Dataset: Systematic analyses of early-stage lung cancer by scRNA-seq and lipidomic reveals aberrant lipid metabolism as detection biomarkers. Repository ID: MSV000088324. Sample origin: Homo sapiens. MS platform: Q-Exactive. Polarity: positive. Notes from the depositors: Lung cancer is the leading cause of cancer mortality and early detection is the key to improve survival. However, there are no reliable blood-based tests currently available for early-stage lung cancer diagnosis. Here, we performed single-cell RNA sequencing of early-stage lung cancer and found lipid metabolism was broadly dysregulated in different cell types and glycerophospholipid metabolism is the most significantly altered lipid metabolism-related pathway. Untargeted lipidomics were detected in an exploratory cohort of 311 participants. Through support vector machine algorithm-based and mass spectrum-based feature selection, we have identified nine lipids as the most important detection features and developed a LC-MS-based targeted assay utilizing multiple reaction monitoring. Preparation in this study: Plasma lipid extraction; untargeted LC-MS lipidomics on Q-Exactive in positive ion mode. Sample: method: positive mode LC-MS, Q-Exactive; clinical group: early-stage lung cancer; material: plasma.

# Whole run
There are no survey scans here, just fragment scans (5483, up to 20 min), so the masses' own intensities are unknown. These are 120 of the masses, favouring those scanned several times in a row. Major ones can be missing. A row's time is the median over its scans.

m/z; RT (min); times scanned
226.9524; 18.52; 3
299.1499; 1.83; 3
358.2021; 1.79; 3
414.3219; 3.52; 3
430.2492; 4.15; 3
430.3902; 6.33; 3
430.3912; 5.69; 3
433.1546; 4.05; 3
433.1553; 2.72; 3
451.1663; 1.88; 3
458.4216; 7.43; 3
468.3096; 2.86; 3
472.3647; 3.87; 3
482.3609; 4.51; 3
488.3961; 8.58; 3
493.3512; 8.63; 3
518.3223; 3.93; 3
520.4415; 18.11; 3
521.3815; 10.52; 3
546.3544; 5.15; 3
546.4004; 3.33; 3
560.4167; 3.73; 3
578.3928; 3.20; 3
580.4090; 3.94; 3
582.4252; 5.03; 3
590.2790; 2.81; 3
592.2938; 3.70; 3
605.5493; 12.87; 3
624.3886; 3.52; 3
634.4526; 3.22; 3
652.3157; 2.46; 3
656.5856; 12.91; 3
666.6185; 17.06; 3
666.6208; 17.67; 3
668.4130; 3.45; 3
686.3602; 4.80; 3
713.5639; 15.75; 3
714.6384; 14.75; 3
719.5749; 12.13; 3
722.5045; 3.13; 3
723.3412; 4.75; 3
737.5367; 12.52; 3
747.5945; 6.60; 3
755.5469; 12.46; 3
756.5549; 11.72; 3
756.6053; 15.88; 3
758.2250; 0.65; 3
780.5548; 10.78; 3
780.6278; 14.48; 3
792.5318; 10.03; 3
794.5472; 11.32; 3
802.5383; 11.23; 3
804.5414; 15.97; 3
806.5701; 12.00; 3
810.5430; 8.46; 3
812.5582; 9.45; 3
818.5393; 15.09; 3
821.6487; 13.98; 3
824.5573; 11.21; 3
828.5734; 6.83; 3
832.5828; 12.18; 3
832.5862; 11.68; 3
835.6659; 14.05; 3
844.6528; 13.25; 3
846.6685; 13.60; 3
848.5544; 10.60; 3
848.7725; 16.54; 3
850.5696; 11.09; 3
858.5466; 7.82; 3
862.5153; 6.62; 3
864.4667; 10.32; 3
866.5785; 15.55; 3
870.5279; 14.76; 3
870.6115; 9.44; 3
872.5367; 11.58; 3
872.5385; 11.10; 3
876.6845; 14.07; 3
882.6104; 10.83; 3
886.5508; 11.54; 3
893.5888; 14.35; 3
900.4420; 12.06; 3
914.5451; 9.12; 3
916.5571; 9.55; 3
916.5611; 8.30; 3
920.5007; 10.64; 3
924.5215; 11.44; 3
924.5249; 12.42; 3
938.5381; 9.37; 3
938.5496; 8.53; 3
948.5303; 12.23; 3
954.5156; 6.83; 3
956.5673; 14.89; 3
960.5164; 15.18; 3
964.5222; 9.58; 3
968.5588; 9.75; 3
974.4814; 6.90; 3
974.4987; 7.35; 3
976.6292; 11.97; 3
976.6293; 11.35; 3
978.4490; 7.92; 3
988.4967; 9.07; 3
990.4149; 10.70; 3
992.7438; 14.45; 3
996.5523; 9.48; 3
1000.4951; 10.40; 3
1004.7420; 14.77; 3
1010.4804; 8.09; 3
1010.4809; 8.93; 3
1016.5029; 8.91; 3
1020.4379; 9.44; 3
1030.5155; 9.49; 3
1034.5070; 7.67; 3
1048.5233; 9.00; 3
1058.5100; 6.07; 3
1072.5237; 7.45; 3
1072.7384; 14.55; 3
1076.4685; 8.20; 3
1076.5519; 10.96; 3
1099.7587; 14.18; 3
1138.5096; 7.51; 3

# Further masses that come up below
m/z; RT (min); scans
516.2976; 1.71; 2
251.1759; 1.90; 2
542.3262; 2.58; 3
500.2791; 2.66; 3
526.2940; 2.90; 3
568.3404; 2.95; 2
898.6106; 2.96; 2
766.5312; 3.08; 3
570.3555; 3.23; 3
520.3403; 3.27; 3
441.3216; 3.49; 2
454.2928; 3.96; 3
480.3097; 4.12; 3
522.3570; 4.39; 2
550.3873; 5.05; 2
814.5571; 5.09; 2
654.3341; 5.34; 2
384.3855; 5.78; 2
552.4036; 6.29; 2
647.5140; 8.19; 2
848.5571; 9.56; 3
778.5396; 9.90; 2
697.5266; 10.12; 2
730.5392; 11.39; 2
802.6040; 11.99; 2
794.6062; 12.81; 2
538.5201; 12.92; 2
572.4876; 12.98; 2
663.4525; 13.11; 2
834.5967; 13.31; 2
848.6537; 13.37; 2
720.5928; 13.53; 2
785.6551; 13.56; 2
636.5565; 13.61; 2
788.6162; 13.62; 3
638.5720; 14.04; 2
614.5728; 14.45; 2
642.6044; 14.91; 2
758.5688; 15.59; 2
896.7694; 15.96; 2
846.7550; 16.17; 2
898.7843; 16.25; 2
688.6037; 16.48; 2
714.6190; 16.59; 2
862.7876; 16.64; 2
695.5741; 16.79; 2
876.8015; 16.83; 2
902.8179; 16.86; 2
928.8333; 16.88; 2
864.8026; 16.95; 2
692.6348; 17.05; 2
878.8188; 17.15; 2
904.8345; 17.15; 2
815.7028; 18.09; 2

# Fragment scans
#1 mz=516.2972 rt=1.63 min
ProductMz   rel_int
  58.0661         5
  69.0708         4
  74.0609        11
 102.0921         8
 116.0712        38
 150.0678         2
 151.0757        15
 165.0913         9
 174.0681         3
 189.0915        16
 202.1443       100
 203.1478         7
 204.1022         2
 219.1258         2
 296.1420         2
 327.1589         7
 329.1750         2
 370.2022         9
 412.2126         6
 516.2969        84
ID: Likely COc1ccc(CC2c3cc(OC)c(OC)cc3CC[N+]2(C)CCC(=O)OCCCCCO)cc1OC (C29H42NO7, [M]+). Confidence 0.76.
Ranked candidates for C29H42NO7 [M]+:
  COc1ccc(CC2c3cc(OC)c(OC)cc3CC[N+]2(C)CCC(=O)OCCCCCO)cc1OC: 0.76
  not listed: 0.24
Peaks:
  58.0661: C3H8N+
  69.0708: C5H9+
  74.0609: C3H8NO+
  102.0921: C5H12NO+
  116.0712: C5H10NO2+
  151.0757: C9H11O2+ (piece *Cc1ccc(OC)c(OC)c1)
  165.0913: C10H13O2+
  189.0915: C12H13O2+
  202.1443: C10H20NO3+
  327.1589: C20H23O4+ loss of C9H19NO3
  370.2022: C22H28NO4+ loss of C7H14O3
  412.2126: C24H30NO5+ loss of C5H12O2
  516.2969: precursor

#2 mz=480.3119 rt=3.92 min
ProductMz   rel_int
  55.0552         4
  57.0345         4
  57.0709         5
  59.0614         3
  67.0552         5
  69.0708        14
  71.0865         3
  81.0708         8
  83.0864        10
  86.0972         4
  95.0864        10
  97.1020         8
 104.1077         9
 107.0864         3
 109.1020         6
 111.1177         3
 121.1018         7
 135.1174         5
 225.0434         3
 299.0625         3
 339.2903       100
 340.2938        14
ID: lysophosphatidylethanolamine; LPE 18:1; C23H46NO7P; [M+H]+.
Peaks:
  57.0709: C4H9+
  67.0552: C5H7+
  69.0708: C5H9+
  81.0708: C6H9+
  83.0864: C6H11+
  95.0864: C7H11+
  97.1020: C7H13+
  109.1020: C8H13+
  121.1018: C9H13+
  135.1174: C10H15+
  339.2903: C21H39O3+ loss of C2H8NO4P

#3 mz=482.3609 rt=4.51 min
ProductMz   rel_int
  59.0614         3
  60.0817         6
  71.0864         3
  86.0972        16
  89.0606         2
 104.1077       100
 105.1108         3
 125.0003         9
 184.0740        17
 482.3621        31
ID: LPC O-16:0, C24H52NO6P, [M+H]+ (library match).
Peaks:
  60.0817: C3H10N+
  71.0864: C5H11+
  86.0972: C5H12N+
  104.1077: C5H14NO+
  125.0003: C2H6O4P+
  482.3621: precursor

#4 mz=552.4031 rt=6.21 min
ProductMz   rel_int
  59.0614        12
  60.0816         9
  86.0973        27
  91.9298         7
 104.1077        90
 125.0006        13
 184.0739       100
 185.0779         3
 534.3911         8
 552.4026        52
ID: Level 3: LPC 20:0 | C28H58NO7P | [M+H]+.
Peaks:
  60.0816: C3H10N+
  86.0973: C5H12N+
  104.1077: C5H14NO+
  125.0006: C2H6O4P+
  552.4026: precursor

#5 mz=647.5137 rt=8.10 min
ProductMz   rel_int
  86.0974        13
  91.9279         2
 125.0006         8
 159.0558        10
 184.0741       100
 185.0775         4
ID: sphingomyelin; SM 30:1;O2; C35H71N2O6P; [M+H]+. Only the total of carbons and double bonds is known.
Peaks:
  86.0974: C5H12N+
  125.0006: C2H6O4P+
  159.0558: C9H7N2O+

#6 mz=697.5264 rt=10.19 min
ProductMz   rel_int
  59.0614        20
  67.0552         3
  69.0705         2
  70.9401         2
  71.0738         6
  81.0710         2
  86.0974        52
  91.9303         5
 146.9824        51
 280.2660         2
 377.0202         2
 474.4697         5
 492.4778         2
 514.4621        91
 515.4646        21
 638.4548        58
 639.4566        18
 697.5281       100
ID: Lipid SM 32:1;O2 (C37H75N2O6P, [M+Na]+); chains and positions are not fixed. Confidence 0.99.
Peaks:
  59.0614: C2H7N2+
  86.0974: C5H12N+
  146.9824: C2H5NaO4P+
  638.4548: C34H66NNaO6P+ loss of C3H9N
  697.5281: precursor

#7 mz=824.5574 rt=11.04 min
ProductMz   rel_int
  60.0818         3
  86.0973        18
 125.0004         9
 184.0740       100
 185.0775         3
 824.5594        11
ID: Probably PC 36:2, C44H84NO8P, as [M+K]+. Another ion of the same compound would help confirm this. Confidence 0.70.
Peaks:
  86.0973: C5H12N+
  824.5594: precursor

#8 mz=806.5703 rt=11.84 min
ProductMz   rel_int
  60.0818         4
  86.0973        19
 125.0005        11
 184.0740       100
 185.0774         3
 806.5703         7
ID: phosphatidylcholine; PC 38:6; C46H80NO8P; [M+H]+.
Peaks:
  86.0973: C5H12N+
  125.0005: C2H6O4P+
  806.5703: precursor

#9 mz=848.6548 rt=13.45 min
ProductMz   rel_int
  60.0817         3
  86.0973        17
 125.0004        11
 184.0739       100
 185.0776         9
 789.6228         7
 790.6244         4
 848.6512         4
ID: Lipid: PC O-42:6 (C50H90NO7P, [M+H]+).
Peaks:
  86.0973: C5H12N+
  125.0004: C2H6O4P+
  789.6228: C48H86O6P+ loss of C2H5NO
  848.6512: precursor

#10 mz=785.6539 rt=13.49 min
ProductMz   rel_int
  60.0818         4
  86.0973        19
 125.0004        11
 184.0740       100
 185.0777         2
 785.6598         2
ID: sphingomyelin; SM 40:2;O2; C45H89N2O6P; [M+H]+.
Peaks:
  86.0973: C5H12N+
  125.0004: C2H6O4P+
  785.6598: precursor

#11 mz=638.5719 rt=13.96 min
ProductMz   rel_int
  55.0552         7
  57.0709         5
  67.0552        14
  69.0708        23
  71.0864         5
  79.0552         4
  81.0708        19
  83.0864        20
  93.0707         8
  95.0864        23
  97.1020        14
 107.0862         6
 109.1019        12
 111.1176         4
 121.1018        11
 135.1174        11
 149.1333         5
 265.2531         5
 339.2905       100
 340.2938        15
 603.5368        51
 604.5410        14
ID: [M+NH4]+ of DG 18:1_18:1, C39H72O5 (rule-based lipid annotation).
Peaks:
  55.0552: C4H7+
  57.0709: C4H9+
  67.0552: C5H7+
  69.0708: C5H9+
  71.0864: C5H11+
  81.0708: C6H9+
  83.0864: C6H11+
  93.0707: C7H9+
  95.0864: C7H11+
  97.1020: C7H13+
  107.0862: C8H11+
  109.1019: C8H13+
  111.1176: C8H15+
  121.1018: C9H13+
  135.1174: C10H15+
  149.1333: C11H17+
  265.2531: C18H33O+
  339.2905: C21H39O3+
  603.5368: C39H71O4+ loss of H2O + NH3

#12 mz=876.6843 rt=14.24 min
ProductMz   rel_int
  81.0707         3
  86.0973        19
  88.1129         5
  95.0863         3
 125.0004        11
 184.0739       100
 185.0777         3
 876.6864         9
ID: [M+H]+ of PC O-44:6, C52H94NO7P (rule-based lipid annotation). Sum composition; the individual chains are not resolved.
Peaks:
  86.0973: C5H12N+
  88.1129: C5H14N+
  125.0004: C2H6O4P+
  876.6864: precursor

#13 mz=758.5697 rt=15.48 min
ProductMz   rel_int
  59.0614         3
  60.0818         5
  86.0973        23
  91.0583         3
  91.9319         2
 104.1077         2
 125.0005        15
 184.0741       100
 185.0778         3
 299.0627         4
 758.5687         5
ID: [M+H]+ of PC 34:2, C42H80NO8P (rule-based lipid annotation). Sum composition; the individual chains are not resolved.
Peaks:
  60.0818: C3H10N+
  86.0973: C5H12N+
  125.0005: C2H6O4P+
  758.5687: precursor

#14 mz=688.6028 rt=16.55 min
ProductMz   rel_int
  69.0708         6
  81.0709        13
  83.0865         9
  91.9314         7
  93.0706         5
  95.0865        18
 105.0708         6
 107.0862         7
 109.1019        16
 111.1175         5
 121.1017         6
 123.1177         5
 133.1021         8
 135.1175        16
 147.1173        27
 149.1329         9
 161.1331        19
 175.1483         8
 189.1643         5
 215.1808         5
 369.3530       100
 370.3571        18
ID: Lipid: CE 20:5 (C47H74O2, [M+NH4]+).
Peaks:
  69.0708: C5H9+
  81.0709: C6H9+
  83.0865: C6H11+
  93.0706: C7H9+
  95.0865: C7H11+
  105.0708: C8H9+
  107.0862: C8H11+
  109.1019: C8H13+
  111.1175: C8H15+
  121.1017: C9H13+
  123.1177: C9H15+
  133.1021: C10H13+
  135.1175: C10H15+
  147.1173: C11H15+
  149.1329: C11H17+
  161.1331: C12H17+
  175.1483: C13H19+
  189.1643: C14H21+
  215.1808: C16H23+
  369.3530: C27H45+

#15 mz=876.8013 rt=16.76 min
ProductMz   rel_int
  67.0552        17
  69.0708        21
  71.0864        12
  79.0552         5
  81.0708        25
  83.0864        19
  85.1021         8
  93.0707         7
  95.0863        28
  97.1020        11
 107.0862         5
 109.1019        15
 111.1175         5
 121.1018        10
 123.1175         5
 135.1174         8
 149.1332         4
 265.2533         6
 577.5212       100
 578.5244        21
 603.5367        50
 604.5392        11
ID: triacylglycerol; TG 52:2; C55H102O6; [M+NH4]+.
Peaks:
  67.0552: C5H7+
  69.0708: C5H9+
  71.0864: C5H11+
  79.0552: C6H7+
  81.0708: C6H9+
  83.0864: C6H11+
  85.1021: C6H13+
  93.0707: C7H9+
  95.0863: C7H11+
  97.1020: C7H13+
  107.0862: C8H11+
  109.1019: C8H13+
  111.1175: C8H15+
  121.1018: C9H13+
  123.1175: C9H15+
  135.1174: C10H15+
  149.1332: C11H17+
  265.2533: C18H33O+
  577.5212: C37H69O4+
  603.5367: C39H71O4+

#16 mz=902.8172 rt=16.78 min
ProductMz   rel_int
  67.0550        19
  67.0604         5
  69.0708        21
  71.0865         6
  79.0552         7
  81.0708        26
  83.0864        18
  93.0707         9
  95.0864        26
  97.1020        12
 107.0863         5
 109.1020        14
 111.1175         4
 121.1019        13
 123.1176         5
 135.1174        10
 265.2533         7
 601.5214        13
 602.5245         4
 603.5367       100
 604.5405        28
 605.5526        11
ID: triacylglycerol; TG 54:3; C57H104O6; [M+NH4]+.
Peaks:
  67.0550: C5H7+
  69.0708: C5H9+
  71.0865: C5H11+
  79.0552: C6H7+
  81.0708: C6H9+
  83.0864: C6H11+
  93.0707: C7H9+
  95.0864: C7H11+
  97.1020: C7H13+
  107.0863: C8H11+
  109.1020: C8H13+
  121.1019: C9H13+
  123.1176: C9H15+
  135.1174: C10H15+
  265.2533: C18H33O+
  601.5214: C39H69O4+
  603.5367: C39H71O4+
  605.5526: C39H73O4+

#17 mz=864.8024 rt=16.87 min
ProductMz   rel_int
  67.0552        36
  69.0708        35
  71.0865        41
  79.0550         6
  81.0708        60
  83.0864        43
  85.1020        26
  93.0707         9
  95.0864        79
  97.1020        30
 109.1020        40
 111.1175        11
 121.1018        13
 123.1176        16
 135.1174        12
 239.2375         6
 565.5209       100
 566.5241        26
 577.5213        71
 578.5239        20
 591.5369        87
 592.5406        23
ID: Level 3: TG 51:1 | C54H102O6 | [M+NH4]+. Sum composition; the individual chains are not resolved.
Peaks:
  67.0552: C5H7+
  69.0708: C5H9+
  71.0865: C5H11+
  79.0550: C6H7+
  81.0708: C6H9+
  83.0864: C6H11+
  85.1020: C6H13+
  93.0707: C7H9+
  95.0864: C7H11+
  97.1020: C7H13+
  109.1020: C8H13+
  111.1175: C8H15+
  121.1018: C9H13+
  123.1176: C9H15+
  135.1174: C10H15+
  239.2375: C16H31O+
  565.5209: C36H69O4+
  577.5213: C37H69O4+
  591.5369: C38H71O4+

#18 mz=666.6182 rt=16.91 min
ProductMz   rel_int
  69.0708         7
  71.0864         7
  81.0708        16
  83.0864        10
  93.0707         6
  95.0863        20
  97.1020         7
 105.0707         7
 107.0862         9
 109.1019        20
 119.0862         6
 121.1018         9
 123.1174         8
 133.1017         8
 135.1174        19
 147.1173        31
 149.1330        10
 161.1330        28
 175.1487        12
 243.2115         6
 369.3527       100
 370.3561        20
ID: CE 18:2, C45H76O2, [M+NH4]+; cholesteryl ester by its class-specific fragments.
Peaks:
  69.0708: C5H9+
  71.0864: C5H11+
  81.0708: C6H9+
  83.0864: C6H11+
  93.0707: C7H9+
  95.0863: C7H11+
  97.1020: C7H13+
  105.0707: C8H9+
  107.0862: C8H11+
  109.1019: C8H13+
  119.0862: C9H11+
  121.1018: C9H13+
  123.1174: C9H15+
  133.1017: C10H13+
  135.1174: C10H15+
  147.1173: C11H15+
  149.1330: C11H17+
  161.1330: C12H17+
  175.1487: C13H19+
  243.2115: C18H27+
  369.3527: C27H45+

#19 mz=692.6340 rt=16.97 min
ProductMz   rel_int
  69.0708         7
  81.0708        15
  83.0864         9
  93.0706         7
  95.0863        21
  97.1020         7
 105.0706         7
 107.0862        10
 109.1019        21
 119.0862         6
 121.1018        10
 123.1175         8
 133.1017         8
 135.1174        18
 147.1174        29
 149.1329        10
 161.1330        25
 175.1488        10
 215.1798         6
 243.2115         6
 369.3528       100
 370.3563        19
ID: cholesteryl ester; CE 20:3; C47H78O2; [M+NH4]+.
Peaks:
  69.0708: C5H9+
  81.0708: C6H9+
  83.0864: C6H11+
  93.0706: C7H9+
  95.0863: C7H11+
  97.1020: C7H13+
  105.0706: C8H9+
  107.0862: C8H11+
  109.1019: C8H13+
  119.0862: C9H11+
  121.1018: C9H13+
  123.1175: C9H15+
  133.1017: C10H13+
  135.1174: C10H15+
  147.1174: C11H15+
  149.1329: C11H17+
  161.1330: C12H17+
  175.1488: C13H19+
  215.1798: C16H23+
  243.2115: C18H27+
  369.3528: C27H45+

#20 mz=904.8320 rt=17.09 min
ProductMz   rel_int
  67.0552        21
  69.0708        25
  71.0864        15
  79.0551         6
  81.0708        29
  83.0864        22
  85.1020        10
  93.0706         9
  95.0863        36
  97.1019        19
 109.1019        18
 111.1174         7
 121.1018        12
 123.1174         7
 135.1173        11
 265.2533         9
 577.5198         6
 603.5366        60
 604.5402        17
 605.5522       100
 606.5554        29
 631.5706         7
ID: [M+NH4]+ of TG 54:2, C57H106O6 (rule-based lipid annotation).
Peaks:
  67.0552: C5H7+
  69.0708: C5H9+
  71.0864: C5H11+
  79.0551: C6H7+
  81.0708: C6H9+
  83.0864: C6H11+
  85.1020: C6H13+
  93.0706: C7H9+
  95.0863: C7H11+
  97.1019: C7H13+
  109.1019: C8H13+
  111.1174: C8H15+
  121.1018: C9H13+
  123.1174: C9H15+
  135.1173: C10H15+
  265.2533: C18H33O+
  577.5198: C37H69O4+
  603.5366: C39H71O4+
  605.5522: C39H73O4+
  631.5706: C41H75O4+

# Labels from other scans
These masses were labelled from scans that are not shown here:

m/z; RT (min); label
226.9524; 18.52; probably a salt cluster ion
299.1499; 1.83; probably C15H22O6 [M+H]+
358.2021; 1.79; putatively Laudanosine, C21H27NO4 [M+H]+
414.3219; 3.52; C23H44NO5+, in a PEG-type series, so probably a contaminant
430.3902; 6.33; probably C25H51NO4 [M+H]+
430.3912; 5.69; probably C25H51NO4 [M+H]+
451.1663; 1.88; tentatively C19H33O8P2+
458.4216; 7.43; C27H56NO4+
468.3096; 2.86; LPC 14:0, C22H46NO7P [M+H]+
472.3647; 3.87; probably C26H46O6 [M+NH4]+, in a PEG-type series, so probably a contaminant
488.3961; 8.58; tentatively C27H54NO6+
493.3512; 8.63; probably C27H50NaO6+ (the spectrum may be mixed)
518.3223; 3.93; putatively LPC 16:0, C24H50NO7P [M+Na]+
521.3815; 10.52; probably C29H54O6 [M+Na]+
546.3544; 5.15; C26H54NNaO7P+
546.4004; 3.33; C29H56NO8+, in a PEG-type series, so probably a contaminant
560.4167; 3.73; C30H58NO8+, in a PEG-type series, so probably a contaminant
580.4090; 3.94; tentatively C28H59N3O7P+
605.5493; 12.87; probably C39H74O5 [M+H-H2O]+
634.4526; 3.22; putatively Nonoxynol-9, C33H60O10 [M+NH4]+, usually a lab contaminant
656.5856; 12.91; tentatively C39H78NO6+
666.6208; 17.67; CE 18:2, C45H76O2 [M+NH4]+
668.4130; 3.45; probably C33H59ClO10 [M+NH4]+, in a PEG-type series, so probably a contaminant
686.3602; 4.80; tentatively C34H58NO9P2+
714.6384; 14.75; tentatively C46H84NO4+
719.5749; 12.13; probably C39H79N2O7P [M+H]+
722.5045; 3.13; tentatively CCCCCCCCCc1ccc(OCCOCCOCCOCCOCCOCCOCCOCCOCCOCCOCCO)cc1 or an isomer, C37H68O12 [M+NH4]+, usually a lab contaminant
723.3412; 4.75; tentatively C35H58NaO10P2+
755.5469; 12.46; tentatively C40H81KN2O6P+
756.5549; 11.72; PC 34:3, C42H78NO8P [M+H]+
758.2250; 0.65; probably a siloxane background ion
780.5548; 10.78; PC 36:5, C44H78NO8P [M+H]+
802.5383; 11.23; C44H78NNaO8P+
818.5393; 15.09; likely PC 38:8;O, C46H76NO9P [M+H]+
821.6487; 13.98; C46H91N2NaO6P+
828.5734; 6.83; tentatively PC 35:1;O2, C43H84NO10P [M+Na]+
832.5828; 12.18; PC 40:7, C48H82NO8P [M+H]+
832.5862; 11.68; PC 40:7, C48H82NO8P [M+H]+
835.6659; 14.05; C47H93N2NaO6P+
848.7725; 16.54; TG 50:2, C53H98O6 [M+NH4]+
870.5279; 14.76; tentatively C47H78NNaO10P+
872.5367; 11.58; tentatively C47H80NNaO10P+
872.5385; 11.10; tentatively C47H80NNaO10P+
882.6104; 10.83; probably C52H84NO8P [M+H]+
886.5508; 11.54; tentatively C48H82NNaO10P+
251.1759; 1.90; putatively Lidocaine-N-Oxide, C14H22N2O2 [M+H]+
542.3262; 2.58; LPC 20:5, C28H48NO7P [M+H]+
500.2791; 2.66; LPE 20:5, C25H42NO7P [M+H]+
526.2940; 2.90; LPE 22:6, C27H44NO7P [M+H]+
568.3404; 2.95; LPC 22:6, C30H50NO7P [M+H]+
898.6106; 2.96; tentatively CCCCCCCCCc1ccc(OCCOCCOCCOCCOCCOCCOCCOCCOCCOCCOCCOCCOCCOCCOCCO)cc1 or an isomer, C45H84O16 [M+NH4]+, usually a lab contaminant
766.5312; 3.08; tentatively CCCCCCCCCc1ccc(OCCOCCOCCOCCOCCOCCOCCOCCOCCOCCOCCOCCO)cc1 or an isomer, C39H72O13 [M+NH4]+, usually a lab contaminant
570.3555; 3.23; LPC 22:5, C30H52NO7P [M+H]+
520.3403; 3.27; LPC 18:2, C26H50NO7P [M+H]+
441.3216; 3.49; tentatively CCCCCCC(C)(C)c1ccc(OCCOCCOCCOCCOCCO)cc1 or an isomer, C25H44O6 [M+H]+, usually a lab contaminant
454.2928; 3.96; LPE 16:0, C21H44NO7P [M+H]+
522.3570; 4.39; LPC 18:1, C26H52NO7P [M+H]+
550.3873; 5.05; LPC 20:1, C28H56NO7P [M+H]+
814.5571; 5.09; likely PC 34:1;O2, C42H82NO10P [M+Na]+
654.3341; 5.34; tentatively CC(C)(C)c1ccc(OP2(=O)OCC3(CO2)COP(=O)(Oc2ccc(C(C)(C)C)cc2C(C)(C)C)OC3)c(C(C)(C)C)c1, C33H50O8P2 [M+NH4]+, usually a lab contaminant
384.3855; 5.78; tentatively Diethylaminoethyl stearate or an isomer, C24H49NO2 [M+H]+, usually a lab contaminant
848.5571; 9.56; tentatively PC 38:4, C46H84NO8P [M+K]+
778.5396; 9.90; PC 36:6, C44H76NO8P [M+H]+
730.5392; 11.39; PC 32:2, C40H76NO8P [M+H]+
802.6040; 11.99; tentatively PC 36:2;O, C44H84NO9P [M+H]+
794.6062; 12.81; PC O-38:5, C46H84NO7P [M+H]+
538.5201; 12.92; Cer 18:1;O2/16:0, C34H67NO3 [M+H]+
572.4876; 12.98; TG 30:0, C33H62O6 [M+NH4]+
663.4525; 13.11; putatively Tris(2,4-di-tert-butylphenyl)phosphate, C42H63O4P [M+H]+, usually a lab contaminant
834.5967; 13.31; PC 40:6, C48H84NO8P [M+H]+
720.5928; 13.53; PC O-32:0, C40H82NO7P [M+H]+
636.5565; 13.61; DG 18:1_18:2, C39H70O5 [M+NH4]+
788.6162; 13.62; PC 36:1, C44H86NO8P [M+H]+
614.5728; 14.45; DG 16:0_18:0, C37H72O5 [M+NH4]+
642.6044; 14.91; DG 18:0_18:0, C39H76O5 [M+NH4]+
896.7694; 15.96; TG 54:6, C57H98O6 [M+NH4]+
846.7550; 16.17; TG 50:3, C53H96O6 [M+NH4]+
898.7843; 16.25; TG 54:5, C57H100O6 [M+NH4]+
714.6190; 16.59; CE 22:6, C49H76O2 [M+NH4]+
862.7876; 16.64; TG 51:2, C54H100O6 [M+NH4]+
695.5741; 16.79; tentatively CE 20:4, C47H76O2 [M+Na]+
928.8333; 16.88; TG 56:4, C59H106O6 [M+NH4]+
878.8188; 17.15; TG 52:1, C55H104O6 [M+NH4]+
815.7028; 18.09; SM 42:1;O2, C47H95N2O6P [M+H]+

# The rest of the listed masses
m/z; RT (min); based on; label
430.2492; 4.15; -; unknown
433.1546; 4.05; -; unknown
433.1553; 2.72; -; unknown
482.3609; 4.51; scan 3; putatively LPC O-16:0, C24H52NO6P [M+H]+
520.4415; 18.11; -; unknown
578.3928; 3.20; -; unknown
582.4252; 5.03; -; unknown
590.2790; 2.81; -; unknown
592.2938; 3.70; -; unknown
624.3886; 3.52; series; likely an ethoxylated polymer, in a series 44.026 Da apart in neutral mass
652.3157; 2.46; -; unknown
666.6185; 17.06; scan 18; CE 18:2, C45H76O2 [M+NH4]+
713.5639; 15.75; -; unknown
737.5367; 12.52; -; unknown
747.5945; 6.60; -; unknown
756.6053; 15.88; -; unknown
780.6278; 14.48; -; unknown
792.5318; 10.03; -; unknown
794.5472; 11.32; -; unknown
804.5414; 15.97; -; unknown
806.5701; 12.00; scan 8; PC 38:6, C46H80NO8P [M+H]+
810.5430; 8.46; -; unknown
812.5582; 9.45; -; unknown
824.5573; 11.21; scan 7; likely PC 36:2, C44H84NO8P [M+K]+
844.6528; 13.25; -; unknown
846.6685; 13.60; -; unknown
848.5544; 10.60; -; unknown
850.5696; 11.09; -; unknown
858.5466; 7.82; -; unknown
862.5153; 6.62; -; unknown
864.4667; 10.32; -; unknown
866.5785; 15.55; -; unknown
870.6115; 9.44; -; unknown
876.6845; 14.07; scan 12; PC O-44:6, C52H94NO7P [M+H]+
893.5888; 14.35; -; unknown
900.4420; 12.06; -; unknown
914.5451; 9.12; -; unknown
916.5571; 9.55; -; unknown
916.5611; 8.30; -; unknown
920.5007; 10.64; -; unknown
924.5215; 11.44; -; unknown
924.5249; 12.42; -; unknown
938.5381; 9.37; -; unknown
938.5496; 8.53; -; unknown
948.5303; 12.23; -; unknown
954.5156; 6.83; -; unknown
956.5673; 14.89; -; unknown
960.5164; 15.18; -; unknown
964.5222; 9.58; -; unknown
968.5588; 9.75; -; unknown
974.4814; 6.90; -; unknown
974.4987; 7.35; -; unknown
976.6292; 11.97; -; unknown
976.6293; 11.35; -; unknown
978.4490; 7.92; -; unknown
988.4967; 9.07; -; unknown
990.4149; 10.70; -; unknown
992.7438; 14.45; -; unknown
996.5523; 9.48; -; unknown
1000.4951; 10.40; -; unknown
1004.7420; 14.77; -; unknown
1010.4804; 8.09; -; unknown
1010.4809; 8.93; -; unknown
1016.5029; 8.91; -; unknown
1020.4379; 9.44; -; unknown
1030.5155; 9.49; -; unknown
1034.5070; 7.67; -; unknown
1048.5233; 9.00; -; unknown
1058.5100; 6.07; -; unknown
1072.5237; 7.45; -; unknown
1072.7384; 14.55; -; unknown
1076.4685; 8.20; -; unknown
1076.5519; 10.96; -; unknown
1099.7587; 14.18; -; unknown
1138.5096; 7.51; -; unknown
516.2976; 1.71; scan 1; likely COc1ccc(CC2c3cc(OC)c(OC)cc3CC[N+]2(C)CCC(=O)OCCCCCO)cc1OC, C29H42NO7 [M]+
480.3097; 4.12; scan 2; LPE 18:1, C23H46NO7P [M+H]+
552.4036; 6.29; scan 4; LPC 20:0, C28H58NO7P [M+H]+
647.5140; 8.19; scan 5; SM 30:1;O2, C35H71N2O6P [M+H]+
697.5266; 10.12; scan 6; SM 32:1;O2, C37H75N2O6P [M+Na]+
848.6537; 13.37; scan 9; PC O-42:6, C50H90NO7P [M+H]+
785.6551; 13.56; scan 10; SM 40:2;O2, C45H89N2O6P [M+H]+
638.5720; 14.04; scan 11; DG 18:1_18:1, C39H72O5 [M+NH4]+
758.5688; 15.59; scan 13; PC 34:2, C42H80NO8P [M+H]+
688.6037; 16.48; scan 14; CE 20:5, C47H74O2 [M+NH4]+
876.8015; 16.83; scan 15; TG 52:2, C55H102O6 [M+NH4]+
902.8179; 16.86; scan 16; TG 54:3, C57H104O6 [M+NH4]+
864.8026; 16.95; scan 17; TG 51:1, C54H102O6 [M+NH4]+
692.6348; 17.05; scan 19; CE 20:3, C47H78O2 [M+NH4]+
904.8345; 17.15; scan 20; TG 54:2, C57H106O6 [M+NH4]+

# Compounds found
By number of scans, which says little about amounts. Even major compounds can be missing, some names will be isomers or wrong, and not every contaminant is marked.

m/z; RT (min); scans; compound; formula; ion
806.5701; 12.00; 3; PC 38:6; C46H80NO8P; [M+H]+
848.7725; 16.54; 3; TG 50:2; C53H98O6; [M+NH4]+
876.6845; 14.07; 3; PC O-44:6; C52H94NO7P; [M+H]+
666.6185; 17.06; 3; CE 18:2; C45H76O2; [M+NH4]+
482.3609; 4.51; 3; putatively LPC O-16:0; C24H52NO6P; [M+H]+
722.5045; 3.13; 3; tentatively CCCCCCCCCc1ccc(OCCOCCOCCOCCOCCOCCOCCOCCOCCOCCOCCO)cc1 or an isomer, usually a lab contaminant; C37H68O12; [M+NH4]+
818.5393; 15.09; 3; likely PC 38:8;O; C46H76NO9P; [M+H]+
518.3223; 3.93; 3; putatively LPC 16:0; C24H50NO7P; [M+Na]+
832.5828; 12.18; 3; PC 40:7; C48H82NO8P; [M+H]+
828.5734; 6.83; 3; tentatively PC 35:1;O2; C43H84NO10P; [M+Na]+
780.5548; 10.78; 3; PC 36:5; C44H78NO8P; [M+H]+
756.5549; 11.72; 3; PC 34:3; C42H78NO8P; [M+H]+
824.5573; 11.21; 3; likely PC 36:2; C44H84NO8P; [M+K]+
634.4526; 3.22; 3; putatively Nonoxynol-9, usually a lab contaminant; C33H60O10; [M+NH4]+
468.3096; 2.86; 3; LPC 14:0; C22H46NO7P; [M+H]+
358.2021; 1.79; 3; putatively Laudanosine; C21H27NO4; [M+H]+
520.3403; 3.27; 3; LPC 18:2; C26H50NO7P; [M+H]+
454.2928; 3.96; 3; LPE 16:0; C21H44NO7P; [M+H]+
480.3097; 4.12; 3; LPE 18:1; C23H46NO7P; [M+H]+
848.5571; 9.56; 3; tentatively PC 38:4; C46H84NO8P; [M+K]+
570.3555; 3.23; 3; LPC 22:5; C30H52NO7P; [M+H]+
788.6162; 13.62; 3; PC 36:1; C44H86NO8P; [M+H]+
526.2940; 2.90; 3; LPE 22:6; C27H44NO7P; [M+H]+
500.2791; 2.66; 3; LPE 20:5; C25H42NO7P; [M+H]+
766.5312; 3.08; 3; tentatively CCCCCCCCCc1ccc(OCCOCCOCCOCCOCCOCCOCCOCCOCCOCCOCCOCCO)cc1 or an isomer, usually a lab contaminant; C39H72O13; [M+NH4]+
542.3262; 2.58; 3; LPC 20:5; C28H48NO7P; [M+H]+
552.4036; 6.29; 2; LPC 20:0; C28H58NO7P; [M+H]+
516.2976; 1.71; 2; likely COc1ccc(CC2c3cc(OC)c(OC)cc3CC[N+]2(C)CCC(=O)OCCCCCO)cc1OC; C29H42NO7; [M]+
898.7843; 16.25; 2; TG 54:5; C57H100O6; [M+NH4]+
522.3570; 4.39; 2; LPC 18:1; C26H52NO7P; [M+H]+
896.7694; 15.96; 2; TG 54:6; C57H98O6; [M+NH4]+
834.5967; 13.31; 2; PC 40:6; C48H84NO8P; [M+H]+
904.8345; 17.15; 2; TG 54:2; C57H106O6; [M+NH4]+
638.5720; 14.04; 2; DG 18:1_18:1; C39H72O5; [M+NH4]+
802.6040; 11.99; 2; tentatively PC 36:2;O; C44H84NO9P; [M+H]+
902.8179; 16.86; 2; TG 54:3; C57H104O6; [M+NH4]+
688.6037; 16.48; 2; CE 20:5; C47H74O2; [M+NH4]+
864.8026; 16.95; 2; TG 51:1; C54H102O6; [M+NH4]+
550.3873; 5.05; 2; LPC 20:1; C28H56NO7P; [M+H]+
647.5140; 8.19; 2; SM 30:1;O2; C35H71N2O6P; [M+H]+
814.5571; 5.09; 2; likely PC 34:1;O2; C42H82NO10P; [M+Na]+
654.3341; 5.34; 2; tentatively CC(C)(C)c1ccc(OP2(=O)OCC3(CO2)COP(=O)(Oc2ccc(C(C)(C)C)cc2C(C)(C)C)OC3)c(C(C)(C)C)c1, usually a lab contaminant; C33H50O8P2; [M+NH4]+
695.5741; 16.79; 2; tentatively CE 20:4; C47H76O2; [M+Na]+
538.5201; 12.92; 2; Cer 18:1;O2/16:0; C34H67NO3; [M+H]+
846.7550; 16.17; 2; TG 50:3; C53H96O6; [M+NH4]+
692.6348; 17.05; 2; CE 20:3; C47H78O2; [M+NH4]+
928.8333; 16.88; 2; TG 56:4; C59H106O6; [M+NH4]+
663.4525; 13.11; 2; putatively Tris(2,4-di-tert-butylphenyl)phosphate, usually a lab contaminant; C42H63O4P; [M+H]+
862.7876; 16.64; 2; TG 51:2; C54H100O6; [M+NH4]+
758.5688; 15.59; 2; PC 34:2; C42H80NO8P; [M+H]+
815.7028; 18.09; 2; SM 42:1;O2; C47H95N2O6P; [M+H]+
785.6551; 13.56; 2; SM 40:2;O2; C45H89N2O6P; [M+H]+
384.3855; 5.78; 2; tentatively Diethylaminoethyl stearate or an isomer, usually a lab contaminant; C24H49NO2; [M+H]+
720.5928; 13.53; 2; PC O-32:0; C40H82NO7P; [M+H]+
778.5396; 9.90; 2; PC 36:6; C44H76NO8P; [M+H]+
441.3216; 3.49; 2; tentatively CCCCCCC(C)(C)c1ccc(OCCOCCOCCOCCOCCO)cc1 or an isomer, usually a lab contaminant; C25H44O6; [M+H]+
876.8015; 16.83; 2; TG 52:2; C55H102O6; [M+NH4]+
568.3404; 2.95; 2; LPC 22:6; C30H50NO7P; [M+H]+
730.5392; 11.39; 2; PC 32:2; C40H76NO8P; [M+H]+
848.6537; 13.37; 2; PC O-42:6; C50H90NO7P; [M+H]+
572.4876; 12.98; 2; TG 30:0; C33H62O6; [M+NH4]+
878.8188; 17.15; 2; TG 52:1; C55H104O6; [M+NH4]+
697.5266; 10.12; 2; SM 32:1;O2; C37H75N2O6P; [M+Na]+
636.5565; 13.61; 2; DG 18:1_18:2; C39H70O5; [M+NH4]+
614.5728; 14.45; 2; DG 16:0_18:0; C37H72O5; [M+NH4]+
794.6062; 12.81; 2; PC O-38:5; C46H84NO7P; [M+H]+
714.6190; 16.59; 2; CE 22:6; C49H76O2; [M+NH4]+
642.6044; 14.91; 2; DG 18:0_18:0; C39H76O5; [M+NH4]+
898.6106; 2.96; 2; tentatively CCCCCCCCCc1ccc(OCCOCCOCCOCCOCCOCCOCCOCCOCCOCCOCCOCCOCCOCCOCCO)cc1 or an isomer, usually a lab contaminant; C45H84O16; [M+NH4]+
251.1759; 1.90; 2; putatively Lidocaine-N-Oxide; C14H22N2O2; [M+H]+